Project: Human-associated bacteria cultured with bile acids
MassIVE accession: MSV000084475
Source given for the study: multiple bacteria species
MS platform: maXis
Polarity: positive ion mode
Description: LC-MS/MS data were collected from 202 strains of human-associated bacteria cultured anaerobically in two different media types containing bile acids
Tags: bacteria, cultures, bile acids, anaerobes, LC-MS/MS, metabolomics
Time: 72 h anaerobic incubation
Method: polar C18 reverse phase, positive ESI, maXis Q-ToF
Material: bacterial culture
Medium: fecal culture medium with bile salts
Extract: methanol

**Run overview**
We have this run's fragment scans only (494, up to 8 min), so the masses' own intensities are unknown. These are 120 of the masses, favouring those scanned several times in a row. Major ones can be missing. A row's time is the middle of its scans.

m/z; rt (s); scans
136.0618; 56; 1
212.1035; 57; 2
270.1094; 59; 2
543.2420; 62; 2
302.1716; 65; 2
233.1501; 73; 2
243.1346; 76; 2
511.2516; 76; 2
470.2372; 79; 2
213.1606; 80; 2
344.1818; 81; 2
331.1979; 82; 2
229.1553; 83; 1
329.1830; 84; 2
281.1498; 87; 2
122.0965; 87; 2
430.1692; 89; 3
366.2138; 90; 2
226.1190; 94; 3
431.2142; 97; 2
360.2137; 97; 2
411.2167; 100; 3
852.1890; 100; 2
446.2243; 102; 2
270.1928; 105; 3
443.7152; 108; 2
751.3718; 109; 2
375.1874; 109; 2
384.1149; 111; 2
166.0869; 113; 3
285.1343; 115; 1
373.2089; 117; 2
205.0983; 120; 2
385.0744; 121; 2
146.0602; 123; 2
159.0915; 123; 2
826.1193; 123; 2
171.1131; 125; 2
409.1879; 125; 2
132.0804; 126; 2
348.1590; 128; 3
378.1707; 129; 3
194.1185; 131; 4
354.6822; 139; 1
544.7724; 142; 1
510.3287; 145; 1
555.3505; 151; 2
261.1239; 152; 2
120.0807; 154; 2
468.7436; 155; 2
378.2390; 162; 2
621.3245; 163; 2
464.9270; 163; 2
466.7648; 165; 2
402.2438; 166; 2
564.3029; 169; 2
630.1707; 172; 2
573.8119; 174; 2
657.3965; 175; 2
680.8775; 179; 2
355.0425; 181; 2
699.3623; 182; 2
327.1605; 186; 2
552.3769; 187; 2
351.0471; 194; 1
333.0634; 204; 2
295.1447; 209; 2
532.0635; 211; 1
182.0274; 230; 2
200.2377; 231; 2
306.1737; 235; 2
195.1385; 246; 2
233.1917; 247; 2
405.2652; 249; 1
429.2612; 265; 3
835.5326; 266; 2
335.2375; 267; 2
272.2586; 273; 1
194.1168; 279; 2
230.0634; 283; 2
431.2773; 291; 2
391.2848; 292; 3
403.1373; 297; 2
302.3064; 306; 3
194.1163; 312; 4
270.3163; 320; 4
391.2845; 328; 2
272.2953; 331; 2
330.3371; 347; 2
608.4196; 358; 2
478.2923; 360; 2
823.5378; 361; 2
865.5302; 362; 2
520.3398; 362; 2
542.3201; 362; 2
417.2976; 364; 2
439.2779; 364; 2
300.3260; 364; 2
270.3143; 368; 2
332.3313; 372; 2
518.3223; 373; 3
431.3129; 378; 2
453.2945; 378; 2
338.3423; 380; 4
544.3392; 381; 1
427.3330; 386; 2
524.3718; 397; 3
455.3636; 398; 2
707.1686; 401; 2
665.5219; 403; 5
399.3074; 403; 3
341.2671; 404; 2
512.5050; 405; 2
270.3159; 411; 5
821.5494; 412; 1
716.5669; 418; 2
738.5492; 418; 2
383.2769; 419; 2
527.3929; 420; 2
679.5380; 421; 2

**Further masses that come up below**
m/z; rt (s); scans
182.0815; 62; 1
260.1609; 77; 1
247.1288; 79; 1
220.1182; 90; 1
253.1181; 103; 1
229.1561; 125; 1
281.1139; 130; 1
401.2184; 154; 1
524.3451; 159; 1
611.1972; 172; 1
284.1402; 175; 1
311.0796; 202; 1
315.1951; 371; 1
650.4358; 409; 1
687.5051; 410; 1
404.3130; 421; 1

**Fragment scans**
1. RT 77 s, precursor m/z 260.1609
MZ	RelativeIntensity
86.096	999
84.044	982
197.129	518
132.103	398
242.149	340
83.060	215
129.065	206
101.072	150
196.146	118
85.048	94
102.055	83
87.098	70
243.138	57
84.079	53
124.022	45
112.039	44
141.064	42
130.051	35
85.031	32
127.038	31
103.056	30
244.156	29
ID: Neutral losses: H2O to 242.149, CH2O2 + H2O to 196.146. [M+H]+ of C11H21N3O4; a weak lead is Gln-Leu, CC(C)CC(NC(=O)C(N)CCC(N)=O)C(=O)O or something close to it. Class: Carboxylic acids and derivatives.

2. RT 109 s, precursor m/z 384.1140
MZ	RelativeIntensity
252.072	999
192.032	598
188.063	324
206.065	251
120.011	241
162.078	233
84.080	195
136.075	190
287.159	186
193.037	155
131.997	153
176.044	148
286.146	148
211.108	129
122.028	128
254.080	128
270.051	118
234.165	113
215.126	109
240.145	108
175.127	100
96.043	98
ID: Neutral losses: C5H8O4 to 252.072. [M+H]+ of C14H17N5O8; a weak lead is S-N6-succinyladenosine, O=C(O)CC(Nc1ncnc2c1ncn2C1OC(CO)C(O)C1O)C(=O)O or something close to it. A better scan would help confirm this.
Structure candidates for C14H17N5O8 [M+H]+, most likely first: S-N6-succinyladenosine, O=C(O)CC(Nc1ncnc2c1ncn2C1OC(CO)C(O)C1O)C(=O)O (0.40); something else (0.60)

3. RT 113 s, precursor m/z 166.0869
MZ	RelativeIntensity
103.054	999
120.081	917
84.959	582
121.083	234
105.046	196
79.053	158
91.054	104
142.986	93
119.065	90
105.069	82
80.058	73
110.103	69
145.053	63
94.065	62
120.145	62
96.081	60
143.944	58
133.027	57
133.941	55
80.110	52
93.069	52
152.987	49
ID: Neutral losses: CH2O2 to 120.081, C2H5NO2 to 91.054. [M+H]+ of C9H11NO2, probably Phenylalanine, NC(Cc1ccccc1)C(=O)O. Class: Carboxylic acids and derivatives. A better scan would help confirm this.
Structure candidates for C9H11NO2 [M+H]+, most likely first: Phenylalanine, NC(Cc1ccccc1)C(=O)O (0.85); something else (0.15)

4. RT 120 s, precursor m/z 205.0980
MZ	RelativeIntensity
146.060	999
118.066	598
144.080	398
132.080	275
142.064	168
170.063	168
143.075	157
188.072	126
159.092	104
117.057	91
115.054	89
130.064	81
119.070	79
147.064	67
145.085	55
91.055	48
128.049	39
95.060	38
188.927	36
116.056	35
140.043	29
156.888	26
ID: [M+H]+ of Tryptophan (C11H12N2O2); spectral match. c1[nH]c2ccccc2c1CC(N)C(=O)O. (Indoles and derivatives)

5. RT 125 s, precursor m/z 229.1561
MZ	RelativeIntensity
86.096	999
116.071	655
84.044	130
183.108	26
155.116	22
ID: [M+H]+ of C11H20N2O3; a weak lead is H-Ile-Pro-OH, CCC(C)C(N)C(=O)N1CCCC1C(=O)O or something close to it. Class: Carboxylic acids and derivatives.
Structure candidates for C11H20N2O3 [M+H]+, most likely first: H-Ile-Pro-OH, CCC(C)C(N)C(=O)N1CCCC1C(=O)O (0.18); Leucylproline, CC(C)CC(N)C(=O)N1CCCC1C(=O)O (0.14); something else (0.68)

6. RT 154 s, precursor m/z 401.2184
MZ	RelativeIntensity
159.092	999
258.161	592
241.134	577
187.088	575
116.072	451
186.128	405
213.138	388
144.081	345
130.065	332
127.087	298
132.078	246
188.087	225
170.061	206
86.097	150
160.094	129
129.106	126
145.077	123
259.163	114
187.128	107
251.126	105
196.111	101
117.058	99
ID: Likely CC(C)C(NC(=O)C(N)Cc1c[nH]c2ccccc12)C(=O)N1CCCC1C(=O)O or a close isomer (C21H28N4O4, [M+H]+). Class: Carboxylic acids and derivatives.

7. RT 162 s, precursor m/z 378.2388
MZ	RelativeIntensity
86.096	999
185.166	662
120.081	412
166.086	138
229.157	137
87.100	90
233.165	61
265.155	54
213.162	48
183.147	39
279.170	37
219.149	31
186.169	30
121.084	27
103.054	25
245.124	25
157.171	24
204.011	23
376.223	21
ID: [M+H]+ of C20H31N3O4; a weak lead is Ile-Val-Phe, CCC(C)C(N)C(=O)NC(C(=O)NC(Cc1ccccc1)C(=O)O)C(C)C or something close to it. Class: Polypeptides.
Structure candidates for C20H31N3O4 [M+H]+, most likely first: Ile-Val-Phe, CCC(C)C(N)C(=O)NC(C(=O)NC(Cc1ccccc1)C(=O)O)C(C)C (0.13); Leu-Val-Phe, CC(C)CC(N)C(=O)NC(C(=O)NC(Cc1ccccc1)C(=O)O)C(C)C (0.10); Val-Leu-Phe, CC(C)CC(NC(=O)C(N)C(C)C)C(=O)NC(Cc1ccccc1)C(=O)O (0.07); Val-Ile-Phe, CCC(C)C(NC(=O)C(N)C(C)C)C(=O)NC(Cc1ccccc1)C(=O)O (0.06); something else (0.64)

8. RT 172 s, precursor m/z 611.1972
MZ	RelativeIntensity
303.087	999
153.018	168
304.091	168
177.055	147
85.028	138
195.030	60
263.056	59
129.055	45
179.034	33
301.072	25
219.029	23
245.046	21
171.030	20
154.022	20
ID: [M+H]+ of C28H34O15; a weak lead is Hesperidin, COc1ccc(C2CC(=O)c3c(O)cc(OC4OC(COC5OC(C)C(O)C(O)C5O)C(O)C(O)C4O)cc3O2)cc1O or something close to it. Class: Flavonoids.

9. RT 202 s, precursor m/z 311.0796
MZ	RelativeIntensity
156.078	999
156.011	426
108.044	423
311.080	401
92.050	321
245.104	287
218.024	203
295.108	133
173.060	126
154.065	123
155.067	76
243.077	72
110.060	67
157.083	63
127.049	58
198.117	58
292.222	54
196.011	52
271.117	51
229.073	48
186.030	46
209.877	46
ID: C12H14N4O4S, [M+H]+: Sulfadimethoxine or an isomer (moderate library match). COc1cc(NS(=O)(=O)c2ccc(N)cc2)nc(OC)n1 The isomer Sulfadoxine (COc1ncnc(NS(=O)(=O)c2ccc(N)cc2)c1OC) fits about as well. Belongs to Benzenoids / Benzene and substituted derivatives.

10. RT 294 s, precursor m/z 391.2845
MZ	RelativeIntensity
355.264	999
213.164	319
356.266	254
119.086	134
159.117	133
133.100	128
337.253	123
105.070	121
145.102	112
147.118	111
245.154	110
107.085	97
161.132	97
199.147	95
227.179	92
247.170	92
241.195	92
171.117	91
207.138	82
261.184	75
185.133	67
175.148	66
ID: Level 2: cholic acid | C24H40O5 | [M+H-H2O]+ | CC(CCC(=O)O)C1CCC2C3C(O)CC4CC(O)CCC4(C)C3CC(O)C12C The isomer CC(CCC(=O)O)C1CCC2(O)C3C(O)CC4CC(O)CCC4(C)C3CCC12C fits about as well. Belongs to Lipids and lipid-like molecules / Steroids and steroid derivatives.

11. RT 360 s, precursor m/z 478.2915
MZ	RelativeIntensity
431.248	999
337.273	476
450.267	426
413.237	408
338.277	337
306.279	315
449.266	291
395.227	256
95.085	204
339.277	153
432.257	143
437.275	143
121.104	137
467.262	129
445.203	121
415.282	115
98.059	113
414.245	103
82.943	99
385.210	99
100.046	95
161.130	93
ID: lysophosphatidylethanolamine; LPE 18:2; C23H44NO7P; [M+H]+. The chain is known only by its carbons and double bonds.

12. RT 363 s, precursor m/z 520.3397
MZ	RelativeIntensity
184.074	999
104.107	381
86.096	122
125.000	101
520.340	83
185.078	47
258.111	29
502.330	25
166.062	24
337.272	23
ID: Fragments are those of a lysophosphatidylcholine. Mass fits LPC 18:2, C26H50NO7P, as [M+H]+.

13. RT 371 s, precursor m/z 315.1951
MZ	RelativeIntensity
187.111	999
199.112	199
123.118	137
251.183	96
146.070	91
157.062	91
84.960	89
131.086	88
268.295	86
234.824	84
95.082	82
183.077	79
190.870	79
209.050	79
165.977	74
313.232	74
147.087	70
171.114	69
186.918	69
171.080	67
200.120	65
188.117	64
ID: [M+H]+ of C20H26O3; a weak lead is CC(C)c1ccc2c(c1)C(=O)CC1C(C)(C(=O)O)CCCC21C or something close to it.
Structure candidates for C20H26O3 [M+H]+, most likely first: CC(C)c1ccc2c(c1)C(=O)CC1C(C)(C(=O)O)CCCC21C (0.22); something else (0.78)

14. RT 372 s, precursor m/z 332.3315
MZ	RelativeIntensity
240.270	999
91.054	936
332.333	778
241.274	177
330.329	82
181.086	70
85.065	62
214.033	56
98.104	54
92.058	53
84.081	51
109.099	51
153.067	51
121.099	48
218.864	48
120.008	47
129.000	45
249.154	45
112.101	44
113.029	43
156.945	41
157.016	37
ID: Likely Benzyl-dimethyl-tetradecylammonium, CCCCCCCCCCCCCC[N+](C)(C)Cc1ccccc1 or a close isomer (C23H42N, [M]+). Class: Benzene and substituted derivatives. A better scan would help confirm this.
Structure candidates for C23H42N [M]+, most likely first: Benzyl-dimethyl-tetradecylammonium, CCCCCCCCCCCCCC[N+](C)(C)Cc1ccccc1 (0.35); benzyl-dodecyl-methyl-propylazanium, CCCCCCCCCCCC[N+](C)(CCC)Cc1ccccc1 (0.03); something else (0.62)

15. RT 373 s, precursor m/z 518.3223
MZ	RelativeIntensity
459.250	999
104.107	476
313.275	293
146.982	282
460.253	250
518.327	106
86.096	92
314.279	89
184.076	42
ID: C24H50NO7P, [M+Na]+: LPC 16:0 or an isomer (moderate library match). Class: lysophosphatidylcholine.

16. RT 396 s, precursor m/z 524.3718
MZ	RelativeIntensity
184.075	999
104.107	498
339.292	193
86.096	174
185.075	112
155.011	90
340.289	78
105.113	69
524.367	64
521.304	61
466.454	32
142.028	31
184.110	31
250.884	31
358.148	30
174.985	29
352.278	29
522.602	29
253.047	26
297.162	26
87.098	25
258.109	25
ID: Level 3: C26H54NO7P | [M+H]+ | LPC 18:0 or isomer. Compound class: lysophosphatidylcholine.

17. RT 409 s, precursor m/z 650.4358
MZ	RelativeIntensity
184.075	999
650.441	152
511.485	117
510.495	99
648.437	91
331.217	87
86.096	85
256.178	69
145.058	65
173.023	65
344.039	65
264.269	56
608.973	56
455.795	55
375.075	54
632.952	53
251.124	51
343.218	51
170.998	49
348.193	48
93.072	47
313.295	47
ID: Tentatively the lipid PC 25:1;O (C33H64NO9P, [M+H]+). A better scan would help confirm this.

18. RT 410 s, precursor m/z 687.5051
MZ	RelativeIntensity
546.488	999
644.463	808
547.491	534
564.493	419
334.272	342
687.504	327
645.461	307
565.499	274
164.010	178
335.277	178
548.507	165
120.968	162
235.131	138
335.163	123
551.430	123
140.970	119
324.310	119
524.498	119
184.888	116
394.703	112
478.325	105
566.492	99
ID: Tentatively the lipid PE-Cer 33:0;O3 (C35H73N2O7P, [M+Na]+).

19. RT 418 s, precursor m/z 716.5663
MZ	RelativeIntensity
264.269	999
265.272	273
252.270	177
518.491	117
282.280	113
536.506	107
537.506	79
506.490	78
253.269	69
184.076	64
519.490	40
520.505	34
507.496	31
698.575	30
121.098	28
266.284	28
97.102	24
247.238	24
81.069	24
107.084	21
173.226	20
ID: Probably HexCer 34:1;O3, C40H77NO9, as [M+H]+.

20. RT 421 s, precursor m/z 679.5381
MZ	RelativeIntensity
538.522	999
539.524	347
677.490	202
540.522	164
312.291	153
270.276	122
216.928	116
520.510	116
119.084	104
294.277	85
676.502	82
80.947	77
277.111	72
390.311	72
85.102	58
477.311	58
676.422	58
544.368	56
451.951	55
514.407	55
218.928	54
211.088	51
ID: Tentatively the lipid PE-Cer 34:0;O3 (C36H75N2O7P, [M+H]+).

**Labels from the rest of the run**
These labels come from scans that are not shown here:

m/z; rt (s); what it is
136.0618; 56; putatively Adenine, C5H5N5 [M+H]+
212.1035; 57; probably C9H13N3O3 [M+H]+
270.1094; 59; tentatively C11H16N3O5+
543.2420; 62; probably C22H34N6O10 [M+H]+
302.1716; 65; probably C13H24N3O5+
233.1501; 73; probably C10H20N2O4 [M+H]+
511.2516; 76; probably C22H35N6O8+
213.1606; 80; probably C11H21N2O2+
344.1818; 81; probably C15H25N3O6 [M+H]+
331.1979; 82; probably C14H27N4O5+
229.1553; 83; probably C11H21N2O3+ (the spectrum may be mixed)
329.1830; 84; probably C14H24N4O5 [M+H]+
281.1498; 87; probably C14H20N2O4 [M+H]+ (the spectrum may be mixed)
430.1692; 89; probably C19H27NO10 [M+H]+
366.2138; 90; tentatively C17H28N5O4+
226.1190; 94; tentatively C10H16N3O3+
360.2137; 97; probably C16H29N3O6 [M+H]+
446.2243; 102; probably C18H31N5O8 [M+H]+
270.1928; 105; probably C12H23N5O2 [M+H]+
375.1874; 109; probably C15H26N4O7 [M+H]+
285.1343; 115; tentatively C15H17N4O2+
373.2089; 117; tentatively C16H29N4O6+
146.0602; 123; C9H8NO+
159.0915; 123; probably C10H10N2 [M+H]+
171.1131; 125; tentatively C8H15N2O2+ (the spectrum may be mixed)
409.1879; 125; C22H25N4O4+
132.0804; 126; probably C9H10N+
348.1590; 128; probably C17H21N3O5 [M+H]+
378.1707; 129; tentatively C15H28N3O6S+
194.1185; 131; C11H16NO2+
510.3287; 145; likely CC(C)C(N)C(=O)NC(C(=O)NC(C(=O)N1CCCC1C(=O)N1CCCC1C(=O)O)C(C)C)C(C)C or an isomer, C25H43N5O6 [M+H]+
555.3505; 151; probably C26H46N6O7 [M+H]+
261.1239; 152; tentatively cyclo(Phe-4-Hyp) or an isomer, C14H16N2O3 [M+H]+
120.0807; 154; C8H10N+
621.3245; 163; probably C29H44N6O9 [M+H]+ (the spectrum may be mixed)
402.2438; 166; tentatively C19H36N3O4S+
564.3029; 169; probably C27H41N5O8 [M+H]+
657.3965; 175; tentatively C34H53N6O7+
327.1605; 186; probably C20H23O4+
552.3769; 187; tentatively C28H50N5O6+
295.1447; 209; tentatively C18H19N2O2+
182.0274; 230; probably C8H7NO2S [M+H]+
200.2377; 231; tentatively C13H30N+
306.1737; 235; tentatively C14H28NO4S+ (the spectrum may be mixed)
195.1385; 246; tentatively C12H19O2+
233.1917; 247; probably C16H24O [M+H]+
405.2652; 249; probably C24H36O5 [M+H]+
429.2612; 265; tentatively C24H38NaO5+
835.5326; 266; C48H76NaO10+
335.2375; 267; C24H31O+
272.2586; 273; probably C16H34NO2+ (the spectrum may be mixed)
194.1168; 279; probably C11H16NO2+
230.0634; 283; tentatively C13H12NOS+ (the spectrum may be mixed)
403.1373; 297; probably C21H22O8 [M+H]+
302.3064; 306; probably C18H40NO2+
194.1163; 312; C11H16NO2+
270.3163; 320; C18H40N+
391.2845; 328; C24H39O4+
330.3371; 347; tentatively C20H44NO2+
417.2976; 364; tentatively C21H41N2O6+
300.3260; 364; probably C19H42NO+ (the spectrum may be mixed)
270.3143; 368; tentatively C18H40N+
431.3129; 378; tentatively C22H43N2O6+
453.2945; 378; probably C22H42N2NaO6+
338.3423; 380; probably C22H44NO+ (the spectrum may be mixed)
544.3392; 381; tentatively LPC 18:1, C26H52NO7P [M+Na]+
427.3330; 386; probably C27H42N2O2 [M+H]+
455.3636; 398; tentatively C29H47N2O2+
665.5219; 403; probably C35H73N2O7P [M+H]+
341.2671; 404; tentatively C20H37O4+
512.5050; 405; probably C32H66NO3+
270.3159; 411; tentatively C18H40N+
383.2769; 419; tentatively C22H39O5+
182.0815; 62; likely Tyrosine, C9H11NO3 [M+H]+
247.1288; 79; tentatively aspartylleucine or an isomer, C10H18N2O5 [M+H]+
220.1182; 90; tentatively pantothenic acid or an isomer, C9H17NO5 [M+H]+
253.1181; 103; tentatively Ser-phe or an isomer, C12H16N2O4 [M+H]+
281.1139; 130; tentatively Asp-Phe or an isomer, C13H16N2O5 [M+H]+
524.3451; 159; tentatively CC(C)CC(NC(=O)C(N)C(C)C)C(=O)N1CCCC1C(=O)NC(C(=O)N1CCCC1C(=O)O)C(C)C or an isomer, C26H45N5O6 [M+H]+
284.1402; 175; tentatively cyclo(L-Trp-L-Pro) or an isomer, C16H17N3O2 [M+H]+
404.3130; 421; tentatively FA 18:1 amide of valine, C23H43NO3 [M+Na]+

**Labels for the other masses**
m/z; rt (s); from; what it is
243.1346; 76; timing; probably [M+H-NH3]+ of the molecule that gives 260.1609 (tentatively Gln-Leu or an isomer)
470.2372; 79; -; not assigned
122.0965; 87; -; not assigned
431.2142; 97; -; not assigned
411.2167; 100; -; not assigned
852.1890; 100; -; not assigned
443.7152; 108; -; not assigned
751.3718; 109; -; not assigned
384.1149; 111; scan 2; tentatively S-N6-succinyladenosine or an isomer, C14H17N5O8 [M+H]+
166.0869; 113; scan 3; likely Phenylalanine, C9H11NO2 [M+H]+
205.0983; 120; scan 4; putatively Tryptophan, C11H12N2O2 [M+H]+
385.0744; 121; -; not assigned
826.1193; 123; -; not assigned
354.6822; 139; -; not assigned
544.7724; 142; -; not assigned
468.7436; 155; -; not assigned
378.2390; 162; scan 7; tentatively Ile-Val-Phe or an isomer, C20H31N3O4 [M+H]+
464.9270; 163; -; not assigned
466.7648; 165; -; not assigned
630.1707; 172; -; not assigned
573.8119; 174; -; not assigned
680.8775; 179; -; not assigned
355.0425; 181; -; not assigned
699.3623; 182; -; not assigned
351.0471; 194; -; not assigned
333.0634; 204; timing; probably [M+Na]+ of the molecule that gives 311.0796 (tentatively Sulfadimethoxine or an isomer), often an added standard
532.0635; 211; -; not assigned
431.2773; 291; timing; probably [M+Na]+ of the molecule that gives 391.2848 (putatively cholic acid or an isomer)
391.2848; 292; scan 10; putatively cholic acid or an isomer, C24H40O5 [M+H-H2O]+
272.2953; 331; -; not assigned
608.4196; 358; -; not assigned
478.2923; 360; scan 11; LPE 18:2, C23H44NO7P [M+H]+
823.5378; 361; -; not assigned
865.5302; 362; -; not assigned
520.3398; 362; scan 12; LPC 18:2, C26H50NO7P [M+H]+
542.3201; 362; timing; probably [M+Na]+ of the molecule that gives 520.3398 (LPC 18:2)
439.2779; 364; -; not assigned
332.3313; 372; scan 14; likely Benzyl-dimethyl-tetradecylammonium or an isomer, C23H42N [M]+, usually a lab contaminant
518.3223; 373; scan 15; tentatively LPC 16:0 or an isomer, C24H50NO7P [M+Na]+
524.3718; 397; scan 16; tentatively LPC 18:0 or an isomer, C26H54NO7P [M+H]+
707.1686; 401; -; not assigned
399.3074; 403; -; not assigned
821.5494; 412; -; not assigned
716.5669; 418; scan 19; likely HexCer 34:1;O3, C40H77NO9 [M+H]+
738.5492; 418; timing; probably [M+Na]+ of the molecule that gives 716.5669 (likely HexCer 34:1;O3)
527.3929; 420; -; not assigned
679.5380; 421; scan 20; tentatively PE-Cer 34:0;O3, C36H75N2O7P [M+H]+
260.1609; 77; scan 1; tentatively Gln-Leu or an isomer, C11H21N3O4 [M+H]+
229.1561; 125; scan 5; tentatively H-Ile-Pro-OH or an isomer, C11H20N2O3 [M+H]+
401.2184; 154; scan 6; likely CC(C)C(NC(=O)C(N)Cc1c[nH]c2ccccc12)C(=O)N1CCCC1C(=O)O or an isomer, C21H28N4O4 [M+H]+
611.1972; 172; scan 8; tentatively Hesperidin or an isomer, C28H34O15 [M+H]+
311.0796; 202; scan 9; tentatively Sulfadimethoxine or an isomer, C12H14N4O4S [M+H]+, often an added standard
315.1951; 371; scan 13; tentatively CC(C)c1ccc2c(c1)C(=O)CC1C(C)(C(=O)O)CCCC21C or an isomer, C20H26O3 [M+H]+
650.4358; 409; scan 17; tentatively PC 25:1;O, C33H64NO9P [M+H]+
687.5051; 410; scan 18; tentatively PE-Cer 33:0;O3, C35H73N2O7P [M+Na]+

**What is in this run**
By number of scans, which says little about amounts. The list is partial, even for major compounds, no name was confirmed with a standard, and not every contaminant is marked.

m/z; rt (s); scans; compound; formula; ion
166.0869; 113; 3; likely Phenylalanine; C9H11NO2; [M+H]+
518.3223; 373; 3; tentatively LPC 16:0 or an isomer; C24H50NO7P; [M+Na]+
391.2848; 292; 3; putatively cholic acid or an isomer; C24H40O5; [M+H-H2O]+
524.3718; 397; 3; tentatively LPC 18:0 or an isomer; C26H54NO7P; [M+H]+
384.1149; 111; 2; tentatively S-N6-succinyladenosine or an isomer; C14H17N5O8; [M+H]+
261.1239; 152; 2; tentatively cyclo(Phe-4-Hyp) or an isomer; C14H16N2O3; [M+H]+
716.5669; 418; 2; likely HexCer 34:1;O3; C40H77NO9; [M+H]+
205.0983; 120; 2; putatively Tryptophan; C11H12N2O2; [M+H]+
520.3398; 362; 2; LPC 18:2; C26H50NO7P; [M+H]+
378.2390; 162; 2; tentatively Ile-Val-Phe or an isomer; C20H31N3O4; [M+H]+
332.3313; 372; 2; likely Benzyl-dimethyl-tetradecylammonium or an isomer, usually a lab contaminant; C23H42N; [M]+
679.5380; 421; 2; tentatively PE-Cer 34:0;O3; C36H75N2O7P; [M+H]+
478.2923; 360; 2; LPE 18:2; C23H44NO7P; [M+H]+
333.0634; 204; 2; tentatively Sulfadimethoxine or an isomer, often an added standard; C12H14N4O4S; probably [M+Na]+
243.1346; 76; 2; tentatively Gln-Leu or an isomer; C11H21N3O4; probably [M+H-NH3]+
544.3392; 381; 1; tentatively LPC 18:1; C26H52NO7P; [M+Na]+
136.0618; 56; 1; putatively Adenine; C5H5N5; [M+H]+
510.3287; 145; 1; likely CC(C)C(N)C(=O)NC(C(=O)NC(C(=O)N1CCCC1C(=O)N1CCCC1C(=O)O)C(C)C)C(C)C or an isomer; C25H43N5O6; [M+H]+
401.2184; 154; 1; likely CC(C)C(NC(=O)C(N)Cc1c[nH]c2ccccc12)C(=O)N1CCCC1C(=O)O or an isomer; C21H28N4O4; [M+H]+
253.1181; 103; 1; tentatively Ser-phe or an isomer; C12H16N2O4; [M+H]+
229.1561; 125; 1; tentatively H-Ile-Pro-OH or an isomer; C11H20N2O3; [M+H]+
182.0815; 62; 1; likely Tyrosine; C9H11NO3; [M+H]+
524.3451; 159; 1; tentatively CC(C)CC(NC(=O)C(N)C(C)C)C(=O)N1CCCC1C(=O)NC(C(=O)N1CCCC1C(=O)O)C(C)C or an isomer; C26H45N5O6; [M+H]+
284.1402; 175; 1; tentatively cyclo(L-Trp-L-Pro) or an isomer; C16H17N3O2; [M+H]+
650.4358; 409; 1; tentatively PC 25:1;O; C33H64NO9P; [M+H]+
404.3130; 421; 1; tentatively FA 18:1 amide of valine; C23H43NO3; [M+Na]+
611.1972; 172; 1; tentatively Hesperidin or an isomer; C28H34O15; [M+H]+
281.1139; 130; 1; tentatively Asp-Phe or an isomer; C13H16N2O5; [M+H]+
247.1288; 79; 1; tentatively aspartylleucine or an isomer; C10H18N2O5; [M+H]+
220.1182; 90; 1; tentatively pantothenic acid or an isomer; C9H17NO5; [M+H]+
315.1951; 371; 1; tentatively CC(C)c1ccc2c(c1)C(=O)CC1C(C)(C(=O)O)CCCC21C or an isomer; C20H26O3; [M+H]+
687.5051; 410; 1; tentatively PE-Cer 33:0;O3; C35H73N2O7P; [M+Na]+